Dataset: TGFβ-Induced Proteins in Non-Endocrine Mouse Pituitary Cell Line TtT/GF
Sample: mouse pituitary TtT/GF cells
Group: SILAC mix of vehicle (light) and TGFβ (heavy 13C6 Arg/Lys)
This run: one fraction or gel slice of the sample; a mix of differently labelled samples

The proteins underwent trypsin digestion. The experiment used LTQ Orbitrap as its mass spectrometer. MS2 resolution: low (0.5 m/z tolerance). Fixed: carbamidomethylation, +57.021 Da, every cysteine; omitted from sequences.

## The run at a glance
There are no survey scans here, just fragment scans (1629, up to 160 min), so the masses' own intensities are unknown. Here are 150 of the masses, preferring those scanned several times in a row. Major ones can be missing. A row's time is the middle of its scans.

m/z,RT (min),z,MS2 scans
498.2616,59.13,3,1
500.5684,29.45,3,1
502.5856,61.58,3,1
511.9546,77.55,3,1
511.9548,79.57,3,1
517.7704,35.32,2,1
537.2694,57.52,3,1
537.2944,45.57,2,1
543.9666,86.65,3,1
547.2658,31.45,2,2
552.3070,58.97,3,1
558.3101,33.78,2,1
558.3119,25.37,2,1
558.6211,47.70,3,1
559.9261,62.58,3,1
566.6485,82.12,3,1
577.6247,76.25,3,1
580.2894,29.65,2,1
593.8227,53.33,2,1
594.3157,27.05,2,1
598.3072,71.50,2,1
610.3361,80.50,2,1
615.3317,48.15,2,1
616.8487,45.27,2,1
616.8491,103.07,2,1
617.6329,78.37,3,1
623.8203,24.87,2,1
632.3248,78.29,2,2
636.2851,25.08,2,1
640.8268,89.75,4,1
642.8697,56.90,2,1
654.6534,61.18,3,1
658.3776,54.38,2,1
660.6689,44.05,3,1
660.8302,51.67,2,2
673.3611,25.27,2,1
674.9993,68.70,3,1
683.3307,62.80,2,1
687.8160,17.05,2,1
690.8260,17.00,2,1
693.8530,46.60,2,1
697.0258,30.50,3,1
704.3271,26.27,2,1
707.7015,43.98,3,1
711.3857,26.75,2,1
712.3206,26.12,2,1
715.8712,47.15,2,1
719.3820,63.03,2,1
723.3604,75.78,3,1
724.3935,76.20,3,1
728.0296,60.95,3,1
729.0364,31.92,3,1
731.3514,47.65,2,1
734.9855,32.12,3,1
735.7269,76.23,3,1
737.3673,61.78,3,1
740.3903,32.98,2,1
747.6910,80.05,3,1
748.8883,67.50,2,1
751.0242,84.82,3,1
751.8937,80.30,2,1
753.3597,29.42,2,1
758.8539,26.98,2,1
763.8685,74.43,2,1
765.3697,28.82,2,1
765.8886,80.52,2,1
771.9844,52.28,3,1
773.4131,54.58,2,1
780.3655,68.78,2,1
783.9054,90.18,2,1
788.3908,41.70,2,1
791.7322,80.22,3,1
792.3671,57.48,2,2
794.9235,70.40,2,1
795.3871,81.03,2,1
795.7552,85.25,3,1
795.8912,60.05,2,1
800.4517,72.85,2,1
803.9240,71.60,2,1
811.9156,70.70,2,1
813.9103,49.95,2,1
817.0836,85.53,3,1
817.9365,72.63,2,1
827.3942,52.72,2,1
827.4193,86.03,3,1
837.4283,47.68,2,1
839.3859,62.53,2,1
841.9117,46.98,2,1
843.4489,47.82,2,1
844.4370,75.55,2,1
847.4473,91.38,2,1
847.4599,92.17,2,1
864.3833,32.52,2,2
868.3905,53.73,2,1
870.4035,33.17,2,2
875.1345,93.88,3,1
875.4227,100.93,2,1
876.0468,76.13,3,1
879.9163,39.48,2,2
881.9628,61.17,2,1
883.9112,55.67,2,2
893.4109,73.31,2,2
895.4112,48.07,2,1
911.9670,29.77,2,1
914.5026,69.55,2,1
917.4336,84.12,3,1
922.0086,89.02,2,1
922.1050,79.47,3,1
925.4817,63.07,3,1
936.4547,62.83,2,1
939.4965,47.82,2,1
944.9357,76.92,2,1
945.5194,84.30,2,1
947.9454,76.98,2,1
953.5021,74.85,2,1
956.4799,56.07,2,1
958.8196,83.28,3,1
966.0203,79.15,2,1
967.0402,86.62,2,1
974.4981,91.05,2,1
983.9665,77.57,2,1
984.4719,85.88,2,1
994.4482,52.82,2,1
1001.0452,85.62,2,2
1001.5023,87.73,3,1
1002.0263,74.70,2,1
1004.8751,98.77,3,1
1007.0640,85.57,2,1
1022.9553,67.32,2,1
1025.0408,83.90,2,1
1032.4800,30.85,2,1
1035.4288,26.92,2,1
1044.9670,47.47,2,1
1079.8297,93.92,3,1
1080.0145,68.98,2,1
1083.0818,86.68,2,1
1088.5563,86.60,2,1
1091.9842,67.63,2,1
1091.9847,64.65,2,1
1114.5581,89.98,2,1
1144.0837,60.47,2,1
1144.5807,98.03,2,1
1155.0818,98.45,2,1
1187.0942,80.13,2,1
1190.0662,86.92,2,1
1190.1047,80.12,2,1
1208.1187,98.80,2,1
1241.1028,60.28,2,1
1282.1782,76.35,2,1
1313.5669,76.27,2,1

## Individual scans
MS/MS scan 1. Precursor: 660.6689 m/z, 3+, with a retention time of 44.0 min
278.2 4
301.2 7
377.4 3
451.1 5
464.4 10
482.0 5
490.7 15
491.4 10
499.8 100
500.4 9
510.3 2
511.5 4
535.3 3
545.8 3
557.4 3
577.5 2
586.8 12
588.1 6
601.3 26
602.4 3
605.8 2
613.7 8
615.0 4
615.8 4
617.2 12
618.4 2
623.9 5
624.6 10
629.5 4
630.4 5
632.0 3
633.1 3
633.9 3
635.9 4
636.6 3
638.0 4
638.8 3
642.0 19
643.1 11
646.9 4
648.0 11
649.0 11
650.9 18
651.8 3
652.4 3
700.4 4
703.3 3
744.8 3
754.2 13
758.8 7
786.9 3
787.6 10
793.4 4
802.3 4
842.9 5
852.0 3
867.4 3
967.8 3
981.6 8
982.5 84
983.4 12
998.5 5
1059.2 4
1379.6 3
Matched peaks:
278.2 y2 +PR(+6.02)
377.4 y3 +V
464.4 y4 +S
601.3 y5 +H
700.4 y6 +V
787.6 y7 +S
998.5 y9 +PN
499.8 y9^2
557.4 y10^2 +D
613.7 y11^2 +I
510.3 b4
754.2 b6 +ED
867.4 b7 +I
982.5 b8 +D
1379.6 b12
758.8 b13^2 +H
802.3 b14^2 +S
852.0 b15^2 +V
602.4 y5 iso1
983.4 b8 iso1
Proposed peptide: FR(+6.02)AEEDIDPNSVHSVPR(+6.02), confident
Protein: Fibulin-2 (Fbln2, P37889)

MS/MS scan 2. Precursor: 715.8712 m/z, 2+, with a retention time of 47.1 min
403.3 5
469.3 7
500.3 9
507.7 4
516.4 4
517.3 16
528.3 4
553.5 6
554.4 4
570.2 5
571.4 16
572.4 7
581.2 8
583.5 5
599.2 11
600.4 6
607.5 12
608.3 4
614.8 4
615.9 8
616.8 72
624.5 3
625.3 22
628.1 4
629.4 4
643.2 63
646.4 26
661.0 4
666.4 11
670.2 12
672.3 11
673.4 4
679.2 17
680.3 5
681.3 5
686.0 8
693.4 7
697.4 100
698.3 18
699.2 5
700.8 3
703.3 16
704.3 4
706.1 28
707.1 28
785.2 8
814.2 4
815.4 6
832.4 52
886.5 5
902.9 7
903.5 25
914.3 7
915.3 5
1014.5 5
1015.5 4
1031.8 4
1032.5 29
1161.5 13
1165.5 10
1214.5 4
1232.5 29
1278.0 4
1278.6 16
Matched peaks:
403.3 y3 +HLK(+6.02)
517.3 y4 +N
646.4 y5 +E
832.4 y6 +W
903.5 y7 +A
1032.5 y8 +E
1161.5 y9 +E
1232.5 y10 +A
616.8 y10^2
666.4 y11^2 +V
528.3 b5
599.2 b6 +A
785.2 b7 +W
914.3 b8 +E
1165.5 b10 +NH
1278.6 b11 +L
629.4 y5-17
815.4 y6-17
1014.5 y8-18
1214.5 y10-18
500.3 a5 or y4-17
581.2 y9^2 or b6-18
915.3 b8 iso1
Proposed peptide: VVAEEAWENHLK(+6.02), confident
Protein: Ubiquitin carboxyl-terminal hydrolase 15 (Usp15, Q8R5H1)

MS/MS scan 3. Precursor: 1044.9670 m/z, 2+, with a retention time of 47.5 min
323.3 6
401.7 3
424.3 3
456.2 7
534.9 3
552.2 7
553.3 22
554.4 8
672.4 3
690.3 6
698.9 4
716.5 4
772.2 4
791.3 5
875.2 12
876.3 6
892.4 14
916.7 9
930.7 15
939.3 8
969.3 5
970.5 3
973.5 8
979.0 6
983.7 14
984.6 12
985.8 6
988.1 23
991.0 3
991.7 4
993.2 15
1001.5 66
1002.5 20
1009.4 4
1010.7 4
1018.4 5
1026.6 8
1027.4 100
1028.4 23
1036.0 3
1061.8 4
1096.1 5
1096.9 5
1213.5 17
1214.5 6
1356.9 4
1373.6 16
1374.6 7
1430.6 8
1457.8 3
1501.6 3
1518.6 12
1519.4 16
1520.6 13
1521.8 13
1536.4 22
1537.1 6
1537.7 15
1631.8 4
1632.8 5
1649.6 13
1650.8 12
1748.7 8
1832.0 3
Matched peaks:
456.2 y4
553.3 y5 +P
690.3 y6 +H
791.3 y7 +T
892.4 y8 +T
993.2 y9 +T
1213.5 y11 +GY
1373.6 y12 +C
1520.6 y13 +F
1649.6 y14 +E
1748.7 y15 +V
875.2 y15^2
939.3 y16^2 +E
988.1 y17^2 +P
876.3 b7
672.4 y6-18
1631.8 y14-18
1632.8 y14-17
979.0 y17-18^2
552.2 b5-17
1518.6 b13-18
1036.0 prec-18^2
554.4 y5 iso1
1214.5 y11 iso1
1374.6 y12 iso1
1521.8 y13 iso1
1650.8 y14 iso1
Proposed peptide: NPEVEFCGYTTTHPSESK(+6.02), confident
Protein: DNA-directed RNA polymerases I and III subunit RPAC2 (Polr1d, P97304)

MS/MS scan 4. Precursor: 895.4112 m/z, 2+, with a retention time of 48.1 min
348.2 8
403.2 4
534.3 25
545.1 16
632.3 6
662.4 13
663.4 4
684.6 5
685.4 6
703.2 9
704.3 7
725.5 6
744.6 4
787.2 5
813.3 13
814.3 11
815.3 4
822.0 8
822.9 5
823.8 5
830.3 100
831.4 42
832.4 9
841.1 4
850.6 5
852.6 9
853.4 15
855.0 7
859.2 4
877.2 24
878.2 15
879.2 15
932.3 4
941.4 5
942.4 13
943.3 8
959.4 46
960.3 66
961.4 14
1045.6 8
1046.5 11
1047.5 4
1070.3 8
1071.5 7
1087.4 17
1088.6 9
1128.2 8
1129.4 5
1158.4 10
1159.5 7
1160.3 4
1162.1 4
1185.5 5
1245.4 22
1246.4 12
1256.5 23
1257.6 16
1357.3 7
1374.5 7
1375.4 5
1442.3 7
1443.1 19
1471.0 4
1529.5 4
Matched peaks:
348.2 y3 +SNK
534.3 y4 +W
662.4 y6 +GA
830.3 y8 +PA
959.4 y9 +E
1087.4 y10 +Q
1158.4 y11 +A
1245.4 y12 +S
1374.5 y13 +E
545.1 b5
703.2 b7 +SA
960.3 b9 +QE
1185.5 b12 +PAG
1256.5 b13 +A
1529.5 b15 +WS
941.4 y9-18
1070.3 y10-17
932.3 a9
813.3 b8-18 or y8-17
942.4 b9-18 or y9-17
663.4 y6 iso1
961.4 b9 iso1
1088.6 y10 iso1
1159.5 y11 iso1
1246.4 y12 iso1
1257.6 b13 iso1
1375.4 y13 iso1
Proposed peptide: AACLESAQEPAGAWSNK, confident
Protein: Vigilin (Hdlbp, Q8VDJ3)

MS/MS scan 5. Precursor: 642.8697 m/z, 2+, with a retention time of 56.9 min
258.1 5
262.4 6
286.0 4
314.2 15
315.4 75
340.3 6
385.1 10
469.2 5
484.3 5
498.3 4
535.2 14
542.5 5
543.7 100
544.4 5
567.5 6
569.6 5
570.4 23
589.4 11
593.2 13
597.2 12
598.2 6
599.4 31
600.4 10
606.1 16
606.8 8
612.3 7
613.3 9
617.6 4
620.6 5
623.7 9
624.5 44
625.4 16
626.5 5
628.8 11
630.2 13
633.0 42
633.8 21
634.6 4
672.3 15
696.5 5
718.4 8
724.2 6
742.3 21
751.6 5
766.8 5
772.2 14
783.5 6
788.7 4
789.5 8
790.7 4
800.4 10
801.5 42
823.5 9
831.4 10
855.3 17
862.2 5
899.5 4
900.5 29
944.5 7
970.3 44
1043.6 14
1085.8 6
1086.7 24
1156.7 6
Matched peaks:
315.4 y2 +K(+6.02)R(+6.02)
672.3 y5 +EID
801.5 y6 +E
900.5 y7 +V
543.7 y8^2 +W
593.2 y9^2 +V
385.1 b3 +VVW
484.3 b4 +V
613.3 b5 +E
742.3 b6 +E
855.3 b7 +I
970.3 b8 +D
783.5 y6-18
1086.7 y8 or b9-18
Proposed peptide: VVWVEEIDK(+6.02)R(+6.02), possible / VVWVEELDK(+6.02)R(+6.02), unlikely
The I/L forms fit the peaks equally well.
Protein: ATP-dependent RNA helicase DDX3X (Ddx3x, Q62167) (or a close relative)

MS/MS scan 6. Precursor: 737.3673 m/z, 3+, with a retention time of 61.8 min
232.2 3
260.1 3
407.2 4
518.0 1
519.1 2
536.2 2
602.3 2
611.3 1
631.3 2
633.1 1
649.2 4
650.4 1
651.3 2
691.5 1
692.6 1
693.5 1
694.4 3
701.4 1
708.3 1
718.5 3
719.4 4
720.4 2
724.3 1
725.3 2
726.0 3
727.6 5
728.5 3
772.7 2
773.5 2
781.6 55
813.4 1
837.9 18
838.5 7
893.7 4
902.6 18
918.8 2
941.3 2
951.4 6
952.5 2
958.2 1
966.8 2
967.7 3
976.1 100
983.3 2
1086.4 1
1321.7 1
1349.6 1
Matched peaks:
951.4 y8
781.6 y14^2
837.9 y15^2 +L
902.6 y16^2 +E
976.1 y17^2 +F
260.1 b2 +CV
407.2 b3 +F
536.2 b4 +E
649.2 b5 +L
893.7 y16-18^2
232.2 a2
952.5 y8 iso1
Proposed peptide: CVFELPAENAKPHDVEINK, probable
Protein: Vesicle-associated membrane protein-associated protein B (Vapb, Q9QY76)

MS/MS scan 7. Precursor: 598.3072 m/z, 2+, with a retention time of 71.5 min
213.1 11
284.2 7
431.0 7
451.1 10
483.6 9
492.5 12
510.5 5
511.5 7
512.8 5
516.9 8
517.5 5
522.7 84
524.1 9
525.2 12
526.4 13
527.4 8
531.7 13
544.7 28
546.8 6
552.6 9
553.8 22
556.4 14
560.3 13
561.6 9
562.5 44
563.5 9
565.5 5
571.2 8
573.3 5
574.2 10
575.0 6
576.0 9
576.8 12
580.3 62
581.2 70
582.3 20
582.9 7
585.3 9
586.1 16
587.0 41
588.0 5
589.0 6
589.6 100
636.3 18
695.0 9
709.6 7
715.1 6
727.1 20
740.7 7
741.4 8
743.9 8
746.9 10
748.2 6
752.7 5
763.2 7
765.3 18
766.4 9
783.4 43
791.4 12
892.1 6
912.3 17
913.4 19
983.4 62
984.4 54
Matched peaks:
451.1 y3 +FER
636.3 y5 +NA
765.3 y6 +E
912.3 y7 +F
983.4 y8 +A
492.5 y8^2
213.1 b2 +IV
284.2 b3 +A
560.3 b5 +FE
589.6 prec-18^2
766.4 y6 iso1
Proposed peptide: IVAFENAFER, confident
Protein: General vesicular transport factor p115 (Uso1, Q9Z1Z0)

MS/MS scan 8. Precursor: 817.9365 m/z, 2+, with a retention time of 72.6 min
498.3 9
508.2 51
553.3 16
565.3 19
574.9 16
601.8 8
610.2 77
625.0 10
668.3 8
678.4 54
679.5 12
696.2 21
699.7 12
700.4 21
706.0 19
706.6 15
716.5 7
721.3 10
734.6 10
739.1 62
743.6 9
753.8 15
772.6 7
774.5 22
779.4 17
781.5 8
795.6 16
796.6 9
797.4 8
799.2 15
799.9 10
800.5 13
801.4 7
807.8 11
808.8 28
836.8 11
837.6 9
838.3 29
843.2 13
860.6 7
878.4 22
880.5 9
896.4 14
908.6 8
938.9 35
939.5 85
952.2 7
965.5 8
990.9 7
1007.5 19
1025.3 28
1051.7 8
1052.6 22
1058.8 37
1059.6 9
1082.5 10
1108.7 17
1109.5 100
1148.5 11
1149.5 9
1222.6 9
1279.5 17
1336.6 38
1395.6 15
Matched peaks:
553.3 y5
610.2 y6 +G
739.1 y7 +E
838.3 y8 +V
939.5 y9 +T
1052.6 y10 +I
1109.5 y11 +G
1222.6 y12 +L
1279.5 y13 +G
1336.6 y14 +G
753.8 y16^2 +GI
696.2 b9
896.4 b11 +TV
1025.3 b12 +E
1082.5 b13 +G
1395.6 b16 +PSE
716.5 y15-18^2
508.2 b7-18
565.3 b8-18
678.4 b9-18
779.4 b10-18
878.4 b11-18
1007.5 b12-18
498.3 a7
668.3 a9
808.8 prec-18^2
679.5 b9-18 iso1
Proposed peptide: GAGIGGLGITVEGPSESK(+6.02), confident
Protein: Filamin-B (Flnb, Q80X90)

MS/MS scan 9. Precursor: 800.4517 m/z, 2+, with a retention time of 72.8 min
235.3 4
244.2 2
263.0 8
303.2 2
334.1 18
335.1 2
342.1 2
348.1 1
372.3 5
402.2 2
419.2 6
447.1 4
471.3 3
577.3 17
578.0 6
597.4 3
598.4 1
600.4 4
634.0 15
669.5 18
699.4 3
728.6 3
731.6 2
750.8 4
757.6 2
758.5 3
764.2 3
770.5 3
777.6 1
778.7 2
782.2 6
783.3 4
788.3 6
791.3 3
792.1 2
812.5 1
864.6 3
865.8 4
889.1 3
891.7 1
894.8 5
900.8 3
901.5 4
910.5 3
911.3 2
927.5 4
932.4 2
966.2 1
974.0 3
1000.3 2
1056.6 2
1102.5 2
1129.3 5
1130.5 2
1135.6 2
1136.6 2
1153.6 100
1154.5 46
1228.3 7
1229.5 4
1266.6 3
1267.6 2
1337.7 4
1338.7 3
Matched peaks:
372.3 y3 +KPK
471.3 y4 +V
600.4 y5 +E
699.4 y6 +V
927.5 y8 +DL
1056.6 y9 +E
1153.6 y10 +P
577.3 y10^2
1266.6 y11 +L
634.0 y11^2
1337.7 y12 +A
669.5 y12^2
750.8 y13^2 +Y
263.0 b2 +VY
334.1 b3 +A
447.1 b4 +L
788.3 b7 +PED
901.5 b8 +L
1000.3 b9 +V
1129.3 b10 +E
910.5 y8-17
770.5 b7-18
419.2 a4
911.3 y8-17 iso1
1130.5 b10 iso1
1154.5 y10 iso1
1267.6 y11 iso1
Proposed peptide: VYALPEDLVEVKPK, confident
Protein: Plastin-3 (Pls3, Q99K51)

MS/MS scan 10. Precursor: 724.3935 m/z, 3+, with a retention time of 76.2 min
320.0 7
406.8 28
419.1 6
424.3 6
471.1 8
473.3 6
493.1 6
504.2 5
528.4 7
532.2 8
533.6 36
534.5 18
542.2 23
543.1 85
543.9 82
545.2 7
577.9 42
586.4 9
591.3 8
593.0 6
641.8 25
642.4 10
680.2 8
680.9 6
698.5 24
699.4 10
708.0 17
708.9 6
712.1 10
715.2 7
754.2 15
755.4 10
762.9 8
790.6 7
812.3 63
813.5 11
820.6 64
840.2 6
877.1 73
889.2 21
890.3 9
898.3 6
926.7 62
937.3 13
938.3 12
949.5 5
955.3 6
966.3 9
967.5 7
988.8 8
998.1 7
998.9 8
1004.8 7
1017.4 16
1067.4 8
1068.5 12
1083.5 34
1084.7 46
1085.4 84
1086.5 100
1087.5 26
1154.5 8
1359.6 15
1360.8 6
Matched peaks:
473.3 y4
586.4 y5 +L
715.2 y6 +E
812.3 y7 +P
406.8 y7^2
1154.5 y11
577.9 y11^2
641.8 y12^2 +K
698.5 y13^2 +I
762.9 y14^2 +E
820.6 y15^2 +D
877.1 y16^2 +L
926.7 y17^2 +V
1004.8 y19^2 +GV
320.0 b3 +YGV
419.1 b4 +V
532.2 b5 +L
889.2 b8 +DEI
1017.4 b9 +K
1359.6 b13
680.2 b13^2
949.5 b18^2
998.9 b19^2 +V
504.2 a5
813.5 y7 iso1
890.3 b8 iso1
1360.8 b13 iso1
Proposed peptide: YGVVLDEIKPSSAPELQAVR, confident
Protein: Coatomer subunit epsilon (Cope, O89079)

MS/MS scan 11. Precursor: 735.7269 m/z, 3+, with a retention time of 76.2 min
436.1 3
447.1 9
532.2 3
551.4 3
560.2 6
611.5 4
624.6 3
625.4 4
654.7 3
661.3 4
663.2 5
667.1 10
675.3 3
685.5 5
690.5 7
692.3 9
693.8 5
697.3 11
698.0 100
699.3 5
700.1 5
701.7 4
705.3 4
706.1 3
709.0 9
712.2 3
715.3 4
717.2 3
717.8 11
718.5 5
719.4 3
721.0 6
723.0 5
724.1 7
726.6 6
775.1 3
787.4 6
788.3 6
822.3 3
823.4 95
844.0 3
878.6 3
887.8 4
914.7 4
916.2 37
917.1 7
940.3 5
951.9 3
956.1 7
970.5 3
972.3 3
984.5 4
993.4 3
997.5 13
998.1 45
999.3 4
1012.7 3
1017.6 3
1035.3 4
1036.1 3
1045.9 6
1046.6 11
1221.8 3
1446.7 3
Matched peaks:
625.4 y5
1017.6 y8 +EEK(+6.02)
1221.8 y10 +GF
775.1 y13^2 +MPV
823.4 y14^2 +P
916.2 y16^2 +GE
998.1 y17^2 +Y
1046.6 y18^2 +P
698.0 y18^3
560.2 b5
984.5 b9
1446.7 b13
970.5 b17^2
692.3 y18-18^3
Proposed peptide: IPYGEPMPVGFEEK(+6.02)PVYIK(+6.02), confident
Protein: Activating signal cointegrator 1 complex subunit 3 (Ascc3, E9PZJ8)

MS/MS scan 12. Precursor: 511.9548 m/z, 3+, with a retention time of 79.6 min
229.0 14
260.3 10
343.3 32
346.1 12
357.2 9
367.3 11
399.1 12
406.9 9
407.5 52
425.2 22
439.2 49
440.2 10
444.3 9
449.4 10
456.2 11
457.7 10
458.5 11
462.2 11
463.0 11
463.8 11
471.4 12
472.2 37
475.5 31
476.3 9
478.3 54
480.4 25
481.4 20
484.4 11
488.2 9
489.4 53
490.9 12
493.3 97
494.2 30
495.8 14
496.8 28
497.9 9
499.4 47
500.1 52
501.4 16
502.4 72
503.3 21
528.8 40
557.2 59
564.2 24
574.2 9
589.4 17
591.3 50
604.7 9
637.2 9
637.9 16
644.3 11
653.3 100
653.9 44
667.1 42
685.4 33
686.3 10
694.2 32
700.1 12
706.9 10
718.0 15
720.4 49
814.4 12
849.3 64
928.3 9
Matched peaks:
478.3 y4
591.3 y5 +I
720.4 y6 +E
849.3 y7 +E
425.2 y7^2
489.4 y8^2 +Q
589.4 y10^2 +SL
653.9 y11^2 +E
357.2 b3 +KVE
444.3 b4 +S
557.2 b5 +L
685.4 b6 +Q
343.3 b6^2
814.4 b7 +E
407.5 b7^2
472.2 b8^2 +E
528.8 b9^2 +I
564.2 b10^2 +A
637.9 b11^2 +F
686.3 b6 iso1
Proposed peptide: KVESLQEEIAFLK, confident
Protein: Vimentin (Vim, P20152)

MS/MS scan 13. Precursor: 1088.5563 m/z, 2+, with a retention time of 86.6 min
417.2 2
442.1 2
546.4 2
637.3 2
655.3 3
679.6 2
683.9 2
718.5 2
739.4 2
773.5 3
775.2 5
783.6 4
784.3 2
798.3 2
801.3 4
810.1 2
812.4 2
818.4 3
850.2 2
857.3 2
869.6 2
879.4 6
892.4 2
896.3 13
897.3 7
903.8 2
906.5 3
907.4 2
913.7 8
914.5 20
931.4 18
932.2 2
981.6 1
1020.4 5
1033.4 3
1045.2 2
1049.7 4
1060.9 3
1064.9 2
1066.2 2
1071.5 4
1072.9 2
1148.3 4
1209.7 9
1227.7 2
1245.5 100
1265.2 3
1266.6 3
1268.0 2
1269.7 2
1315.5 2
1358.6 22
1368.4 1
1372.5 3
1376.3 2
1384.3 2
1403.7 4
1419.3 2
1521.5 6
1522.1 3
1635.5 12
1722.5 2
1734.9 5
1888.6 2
Matched peaks:
417.2 y3 +ELR
546.4 y4 +E
775.2 y6 +TQ
906.5 y7 +M
1020.4 y8 +N
1148.3 y9 +Q
1245.5 y10 +P
1358.6 y11 +L
1521.5 y12 +Y
1635.5 y13 +N
1734.9 y14 +V
655.3 b6
818.4 b7 +Y
931.4 b8 +L
1888.6 b16
801.3 b7-17
914.5 b8-17
907.4 y7 iso1
Proposed peptide: TNLIVNYLPQNMTQEELR, confident
Protein: ELAV-like protein 1 (Elavl1, P70372)

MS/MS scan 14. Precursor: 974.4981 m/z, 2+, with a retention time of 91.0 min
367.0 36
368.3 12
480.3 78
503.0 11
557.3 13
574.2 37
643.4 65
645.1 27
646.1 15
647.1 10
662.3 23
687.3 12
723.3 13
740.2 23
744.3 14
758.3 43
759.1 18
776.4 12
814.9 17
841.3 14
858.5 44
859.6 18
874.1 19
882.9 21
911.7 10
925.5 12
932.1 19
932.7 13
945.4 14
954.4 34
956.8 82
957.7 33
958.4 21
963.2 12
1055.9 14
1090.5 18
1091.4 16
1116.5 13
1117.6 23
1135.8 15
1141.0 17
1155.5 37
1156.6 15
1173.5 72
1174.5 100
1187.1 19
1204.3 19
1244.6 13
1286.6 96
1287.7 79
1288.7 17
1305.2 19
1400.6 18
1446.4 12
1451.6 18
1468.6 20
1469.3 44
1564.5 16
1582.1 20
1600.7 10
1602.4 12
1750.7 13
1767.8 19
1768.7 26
Matched peaks:
367.0 y2 +WR(+6.02)
480.3 y3 +L
643.4 y4 +Y
744.3 y5 +T
858.5 y6 +N
1116.5 y8 +EE
1173.5 y9 +G
1286.6 y10 +L
1600.7 y13 +SNI
662.3 b6
1090.5 b10
1468.6 b13 +NTY
1767.8 b15 +LW
841.3 y6-17
758.3 b7-17
1451.6 b13-17
1750.7 b15-17
859.6 y6 iso1
1287.7 y10 iso1
Proposed peptide: ALYSNILGEENTYLWR(+6.02), confident
Protein: Solute carrier family 25 member 3 (Slc25a3, Q8VEM8)

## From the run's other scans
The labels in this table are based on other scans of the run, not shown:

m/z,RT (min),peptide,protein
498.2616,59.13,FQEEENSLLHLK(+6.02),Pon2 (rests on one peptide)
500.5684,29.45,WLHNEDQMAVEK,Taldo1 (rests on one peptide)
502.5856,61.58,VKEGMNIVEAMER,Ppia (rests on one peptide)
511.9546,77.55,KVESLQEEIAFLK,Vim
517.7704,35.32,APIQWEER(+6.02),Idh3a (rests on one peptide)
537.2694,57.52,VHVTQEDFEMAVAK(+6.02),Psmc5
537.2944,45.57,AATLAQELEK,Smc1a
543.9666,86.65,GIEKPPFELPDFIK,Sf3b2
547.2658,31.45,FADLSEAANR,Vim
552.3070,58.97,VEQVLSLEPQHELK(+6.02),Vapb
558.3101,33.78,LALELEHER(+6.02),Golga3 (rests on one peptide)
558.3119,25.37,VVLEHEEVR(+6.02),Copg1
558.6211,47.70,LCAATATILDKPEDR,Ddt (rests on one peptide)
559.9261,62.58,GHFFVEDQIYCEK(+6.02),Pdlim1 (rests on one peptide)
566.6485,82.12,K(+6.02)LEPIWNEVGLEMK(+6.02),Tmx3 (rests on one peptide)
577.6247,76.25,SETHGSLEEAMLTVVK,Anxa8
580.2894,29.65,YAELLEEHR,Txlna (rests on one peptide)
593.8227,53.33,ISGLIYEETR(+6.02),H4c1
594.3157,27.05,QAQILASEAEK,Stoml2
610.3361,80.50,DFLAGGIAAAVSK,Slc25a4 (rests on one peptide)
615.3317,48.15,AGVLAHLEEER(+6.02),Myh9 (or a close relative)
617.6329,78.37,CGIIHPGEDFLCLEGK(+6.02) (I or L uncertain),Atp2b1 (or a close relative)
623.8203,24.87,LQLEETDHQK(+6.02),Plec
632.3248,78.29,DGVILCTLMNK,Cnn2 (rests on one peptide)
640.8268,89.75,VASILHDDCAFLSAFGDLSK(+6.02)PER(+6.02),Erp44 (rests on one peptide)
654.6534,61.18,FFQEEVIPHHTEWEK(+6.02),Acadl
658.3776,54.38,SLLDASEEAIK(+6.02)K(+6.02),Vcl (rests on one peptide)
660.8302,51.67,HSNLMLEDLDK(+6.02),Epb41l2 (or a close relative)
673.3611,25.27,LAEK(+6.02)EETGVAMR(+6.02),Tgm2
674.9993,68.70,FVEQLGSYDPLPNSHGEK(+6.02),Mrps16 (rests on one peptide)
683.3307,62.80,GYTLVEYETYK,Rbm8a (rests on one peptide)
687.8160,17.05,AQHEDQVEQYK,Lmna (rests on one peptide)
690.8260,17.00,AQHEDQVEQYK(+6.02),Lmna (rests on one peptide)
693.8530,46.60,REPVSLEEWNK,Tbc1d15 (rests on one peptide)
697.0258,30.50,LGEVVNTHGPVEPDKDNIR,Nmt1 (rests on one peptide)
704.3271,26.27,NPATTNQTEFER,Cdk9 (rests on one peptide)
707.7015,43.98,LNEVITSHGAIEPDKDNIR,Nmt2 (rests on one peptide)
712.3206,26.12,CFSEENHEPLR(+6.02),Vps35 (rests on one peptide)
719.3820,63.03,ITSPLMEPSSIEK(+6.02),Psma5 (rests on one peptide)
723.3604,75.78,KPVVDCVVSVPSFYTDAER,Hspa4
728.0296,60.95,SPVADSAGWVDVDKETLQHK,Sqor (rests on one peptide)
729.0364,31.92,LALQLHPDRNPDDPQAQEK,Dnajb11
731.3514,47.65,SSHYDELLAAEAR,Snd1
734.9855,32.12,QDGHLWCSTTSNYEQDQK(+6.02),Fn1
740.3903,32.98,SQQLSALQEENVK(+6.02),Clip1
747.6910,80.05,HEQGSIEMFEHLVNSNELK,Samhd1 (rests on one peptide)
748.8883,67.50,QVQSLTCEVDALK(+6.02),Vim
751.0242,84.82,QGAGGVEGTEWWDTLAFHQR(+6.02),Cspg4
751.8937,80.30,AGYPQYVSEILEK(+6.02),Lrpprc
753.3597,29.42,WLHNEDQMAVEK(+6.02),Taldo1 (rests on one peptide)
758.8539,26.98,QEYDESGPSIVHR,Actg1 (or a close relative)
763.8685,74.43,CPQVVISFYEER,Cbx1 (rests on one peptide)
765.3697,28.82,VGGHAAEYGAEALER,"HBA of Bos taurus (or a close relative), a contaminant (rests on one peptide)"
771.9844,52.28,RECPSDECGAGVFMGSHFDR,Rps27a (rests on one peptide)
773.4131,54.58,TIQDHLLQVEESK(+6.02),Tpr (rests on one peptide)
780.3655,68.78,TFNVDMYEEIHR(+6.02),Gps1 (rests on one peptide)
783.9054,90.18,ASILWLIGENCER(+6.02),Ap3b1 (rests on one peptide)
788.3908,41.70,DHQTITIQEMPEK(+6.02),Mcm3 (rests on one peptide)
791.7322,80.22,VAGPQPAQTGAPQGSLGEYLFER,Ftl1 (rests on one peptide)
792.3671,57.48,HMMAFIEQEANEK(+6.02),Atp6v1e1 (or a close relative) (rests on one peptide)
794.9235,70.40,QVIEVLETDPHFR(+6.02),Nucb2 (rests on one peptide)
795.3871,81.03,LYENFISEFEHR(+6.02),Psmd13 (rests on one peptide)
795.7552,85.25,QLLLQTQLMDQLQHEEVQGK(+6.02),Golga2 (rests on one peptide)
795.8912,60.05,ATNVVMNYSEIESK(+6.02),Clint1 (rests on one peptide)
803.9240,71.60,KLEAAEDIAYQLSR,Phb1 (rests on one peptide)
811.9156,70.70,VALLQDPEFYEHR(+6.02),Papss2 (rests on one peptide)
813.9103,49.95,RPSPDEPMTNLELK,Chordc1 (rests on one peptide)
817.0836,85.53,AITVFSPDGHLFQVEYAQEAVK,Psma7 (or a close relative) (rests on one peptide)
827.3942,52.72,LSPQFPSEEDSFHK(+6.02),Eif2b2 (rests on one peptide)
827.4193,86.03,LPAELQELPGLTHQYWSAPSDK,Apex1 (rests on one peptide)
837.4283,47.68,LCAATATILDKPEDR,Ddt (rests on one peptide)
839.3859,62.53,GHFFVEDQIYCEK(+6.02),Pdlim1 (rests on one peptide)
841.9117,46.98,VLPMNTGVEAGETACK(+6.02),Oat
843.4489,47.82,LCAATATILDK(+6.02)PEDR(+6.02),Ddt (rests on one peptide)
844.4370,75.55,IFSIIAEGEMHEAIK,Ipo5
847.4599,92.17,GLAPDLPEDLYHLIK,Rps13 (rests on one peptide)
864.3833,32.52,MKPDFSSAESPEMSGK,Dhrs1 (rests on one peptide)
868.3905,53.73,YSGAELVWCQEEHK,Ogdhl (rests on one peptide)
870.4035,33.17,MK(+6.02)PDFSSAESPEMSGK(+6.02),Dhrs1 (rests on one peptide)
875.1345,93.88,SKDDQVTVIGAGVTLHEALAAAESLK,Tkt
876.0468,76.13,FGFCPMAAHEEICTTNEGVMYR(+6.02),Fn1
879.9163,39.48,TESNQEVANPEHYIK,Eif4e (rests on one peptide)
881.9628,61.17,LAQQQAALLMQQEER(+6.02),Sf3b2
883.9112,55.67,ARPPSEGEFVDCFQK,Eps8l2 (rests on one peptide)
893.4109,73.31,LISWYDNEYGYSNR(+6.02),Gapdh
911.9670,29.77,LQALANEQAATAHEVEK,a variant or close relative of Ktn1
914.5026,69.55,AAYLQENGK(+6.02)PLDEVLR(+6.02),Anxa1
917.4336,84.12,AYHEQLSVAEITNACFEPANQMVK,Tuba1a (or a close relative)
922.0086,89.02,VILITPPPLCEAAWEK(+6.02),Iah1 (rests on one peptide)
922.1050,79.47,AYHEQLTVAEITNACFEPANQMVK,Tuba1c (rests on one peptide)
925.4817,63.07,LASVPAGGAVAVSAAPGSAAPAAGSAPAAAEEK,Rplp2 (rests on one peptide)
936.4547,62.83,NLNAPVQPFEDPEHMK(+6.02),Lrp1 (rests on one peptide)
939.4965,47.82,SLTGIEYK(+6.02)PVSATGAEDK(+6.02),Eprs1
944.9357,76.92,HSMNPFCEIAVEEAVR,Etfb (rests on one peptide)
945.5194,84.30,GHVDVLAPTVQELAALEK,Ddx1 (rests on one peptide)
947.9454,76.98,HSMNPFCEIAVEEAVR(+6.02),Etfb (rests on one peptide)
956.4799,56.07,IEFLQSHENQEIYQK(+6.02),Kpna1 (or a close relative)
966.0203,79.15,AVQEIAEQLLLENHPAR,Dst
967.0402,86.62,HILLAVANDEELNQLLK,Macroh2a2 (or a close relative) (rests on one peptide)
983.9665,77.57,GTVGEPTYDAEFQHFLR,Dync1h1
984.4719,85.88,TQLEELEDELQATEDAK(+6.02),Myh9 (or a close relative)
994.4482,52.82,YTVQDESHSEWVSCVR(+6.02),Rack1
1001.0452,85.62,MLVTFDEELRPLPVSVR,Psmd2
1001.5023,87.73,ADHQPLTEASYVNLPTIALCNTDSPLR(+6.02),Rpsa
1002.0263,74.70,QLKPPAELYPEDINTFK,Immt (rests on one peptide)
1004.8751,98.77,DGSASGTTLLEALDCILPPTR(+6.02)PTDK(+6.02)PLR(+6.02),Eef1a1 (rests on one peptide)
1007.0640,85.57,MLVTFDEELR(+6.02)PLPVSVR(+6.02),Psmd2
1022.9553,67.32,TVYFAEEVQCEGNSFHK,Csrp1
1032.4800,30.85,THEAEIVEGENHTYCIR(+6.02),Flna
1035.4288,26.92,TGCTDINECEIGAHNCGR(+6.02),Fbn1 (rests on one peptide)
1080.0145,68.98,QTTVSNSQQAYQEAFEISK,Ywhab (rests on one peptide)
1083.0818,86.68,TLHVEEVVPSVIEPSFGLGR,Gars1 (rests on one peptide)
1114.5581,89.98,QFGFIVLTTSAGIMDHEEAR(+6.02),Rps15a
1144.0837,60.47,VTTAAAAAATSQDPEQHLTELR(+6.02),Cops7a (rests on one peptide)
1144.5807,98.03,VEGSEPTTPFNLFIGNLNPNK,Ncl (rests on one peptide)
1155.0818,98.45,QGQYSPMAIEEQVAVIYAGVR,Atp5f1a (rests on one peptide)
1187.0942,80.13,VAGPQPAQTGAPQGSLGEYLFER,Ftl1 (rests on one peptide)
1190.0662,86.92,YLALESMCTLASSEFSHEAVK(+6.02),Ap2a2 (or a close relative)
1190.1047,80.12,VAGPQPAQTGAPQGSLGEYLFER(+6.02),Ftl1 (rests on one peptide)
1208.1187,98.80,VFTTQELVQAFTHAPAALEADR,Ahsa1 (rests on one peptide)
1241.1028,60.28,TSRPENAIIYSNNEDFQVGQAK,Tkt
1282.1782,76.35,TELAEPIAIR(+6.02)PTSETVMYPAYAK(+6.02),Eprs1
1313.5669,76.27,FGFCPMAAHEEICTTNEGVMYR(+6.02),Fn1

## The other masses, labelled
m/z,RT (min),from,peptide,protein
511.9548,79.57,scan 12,KVESLQEEIAFLK,Vim
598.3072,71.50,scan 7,IVAFENAFER,Uso1
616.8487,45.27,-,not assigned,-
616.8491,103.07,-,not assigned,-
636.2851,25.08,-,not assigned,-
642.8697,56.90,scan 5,VVWVEEIDK(+6.02)R(+6.02) (I or L uncertain),Ddx3x (or a close relative)
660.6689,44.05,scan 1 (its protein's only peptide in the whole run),FR(+6.02)AEEDIDPNSVHSVPR(+6.02),Fbln2 (rests on one peptide)
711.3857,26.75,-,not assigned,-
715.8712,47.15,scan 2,VVAEEAWENHLK(+6.02),Usp15
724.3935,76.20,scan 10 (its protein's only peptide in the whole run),YGVVLDEIKPSSAPELQAVR,Cope (rests on one peptide)
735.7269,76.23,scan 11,IPYGEPMPVGFEEK(+6.02)PVYIK(+6.02),Ascc3
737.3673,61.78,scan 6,CVFELPAENAKPHDVEINK,Vapb
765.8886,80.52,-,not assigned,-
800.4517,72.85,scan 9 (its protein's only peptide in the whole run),VYALPEDLVEVKPK,Pls3 (rests on one peptide)
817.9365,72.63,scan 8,GAGIGGLGITVEGPSESK(+6.02),Flnb
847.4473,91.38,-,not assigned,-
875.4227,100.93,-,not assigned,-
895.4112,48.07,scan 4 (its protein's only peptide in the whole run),AACLESAQEPAGAWSNK,Hdlbp (rests on one peptide)
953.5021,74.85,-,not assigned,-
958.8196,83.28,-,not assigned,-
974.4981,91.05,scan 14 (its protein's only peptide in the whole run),ALYSNILGEENTYLWR(+6.02),Slc25a3 (rests on one peptide)
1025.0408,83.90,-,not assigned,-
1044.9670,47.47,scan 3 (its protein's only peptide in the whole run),NPEVEFCGYTTTHPSESK(+6.02),Polr1d (rests on one peptide)
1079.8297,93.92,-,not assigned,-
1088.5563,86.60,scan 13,TNLIVNYLPQNMTQEELR,Elavl1
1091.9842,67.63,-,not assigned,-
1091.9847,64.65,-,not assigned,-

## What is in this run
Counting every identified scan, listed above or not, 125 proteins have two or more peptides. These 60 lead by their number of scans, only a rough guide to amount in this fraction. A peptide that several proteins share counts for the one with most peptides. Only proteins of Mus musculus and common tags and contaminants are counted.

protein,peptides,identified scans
"Actin, cytoplasmic 2 (Actg1, P63260) (or a close relative)",4,207
"Vimentin (Vim, P20152)",6,45
"Alpha-enolase (Eno1, P17182)",2,22
"Filamin-A (Flna, Q8BTM8)",7,20
"Plectin (Plec, Q9QXS1)",9,17
"Heat shock protein HSP 90-beta (Hsp90ab1, P11499)",7,15
"Myosin-9 (Myh9, Q8VDD5)",6,13
"Eukaryotic initiation factor 4A-I (Eif4a1, P60843)",2,13
"Talin-1 (Tln1, P26039)",7,12
"Actin, alpha skeletal muscle (Acta1, P68134) (or a close relative)",3,12
"Fibronectin (Fn1, P11276)",6,9
"Tubulin alpha-1A chain (Tuba1a, P68369) (or a close relative)",2,9
"Endoplasmic reticulum chaperone BiP (Hspa5, P20029)",5,8
"Kinectin (Ktn1, Q61595)",4,8
"Filamin-B (Flnb, Q80X90)",4,8
"Annexin A1 (Anxa1, P10107)",3,8
"Small ribosomal subunit protein RACK1 (Rack1, P68040)",2,8
"Splicing factor 3B subunit 2 (Sf3b2, Q3UJB0)",4,7
"Ribosome-binding protein 1 (Rrbp1, Q99PL5)",4,7
"26S proteasome non-ATPase regulatory subunit 2 (Psmd2, Q8VDM4)",3,7
"Adenosine kinase (Adk, P55264)",2,7
"Bifunctional purine biosynthesis protein ATIC (Atic, Q9CWJ9)",2,7
"Bifunctional glutamate/proline--tRNA ligase (Eprs1, Q8CGC7)",4,6
"Heat shock protein HSP 90-alpha (Hsp90aa1, P07901)",3,6
"Transketolase (Tkt, P40142)",3,6
"Endoplasmin (Hsp90b1, P08113)",3,6
"Mitochondrial import receptor subunit TOM70 (Tomm70, Q9CZW5)",3,6
"Small ribosomal subunit protein uS8 (Rps15a, P62245)",2,6
"Annexin A2 (Anxa2, P07356)",2,6
"Long-chain specific acyl-CoA dehydrogenase, mitochondrial (Acadl, P51174)",2,6
"Vesicle-associated membrane protein-associated protein B (Vapb, Q9QY76)",2,6
"Spectrin beta chain, non-erythrocytic 1 (Sptbn1, Q62261)",5,5
"Cytoplasmic dynein 1 heavy chain 1 (Dync1h1, Q9JHU4)",4,5
"Protein disulfide-isomerase A3 (Pdia3, P27773)",3,5
"Band 4.1-like protein 2 (Epb41l2, O70318)",3,5
"Nestin (Nes, Q6P5H2)",3,5
"Band 4.1-like protein 1 (Epb41l1, Q9Z2H5)",2,5
"26S proteasome regulatory subunit 8 (Psmc5, P62196)",2,5
"Serpin H1 (Serpinh1, P19324)",2,5
"Heat shock 70 kDa protein 4 (Hspa4, Q61316)",2,5
"NSFL1 cofactor p47 (Nsfl1c, Q9CZ44)",2,5
"Cofilin-1 (Cfl1, P18760)",3,4
"Small ribosomal subunit protein mS22 (Mrps22, Q9CXW2)",3,4
"AP-2 complex subunit alpha-2 (Ap2a2, P17427)",3,4
"60 kDa heat shock protein, mitochondrial (Hspd1, P63038)",3,4
"CAP-Gly domain-containing linker protein 1 (Clip1, Q922J3)",3,4
"Kinesin-1 heavy chain (Kif5b, Q61768)",3,4
"2-oxoglutarate dehydrogenase complex component E1 (Ogdh, Q60597)",3,4
"Leucine-rich PPR motif-containing protein, mitochondrial (Lrpprc, Q6PB66)",3,4
"Annexin A6 (Anxa6, P14824)",3,4
"Spectrin alpha chain, non-erythrocytic 1 (Sptan1, P16546)",3,4
"Trypsin (P00761, Sus scrofa), a common contaminant",3,4
"AHNAK nucleoprotein (Ahnak, E9Q616)",3,4
"ATP-dependent RNA helicase DHX15 (Dhx15, O35286)",2,4
"Importin-5 (Ipo5, Q8BKC5)",2,4
"Gelsolin (Gsn, P13020)",2,4
"Extended synaptotagmin-1 (Esyt1, Q3U7R1)",2,4
"Cysteine and glycine-rich protein 1 (Csrp1, P97315)",2,4
"Glyceraldehyde-3-phosphate dehydrogenase (Gapdh, P16858)",2,4
"Ras GTPase-activating-like protein IQGAP1 (Iqgap1, Q9JKF1)",2,4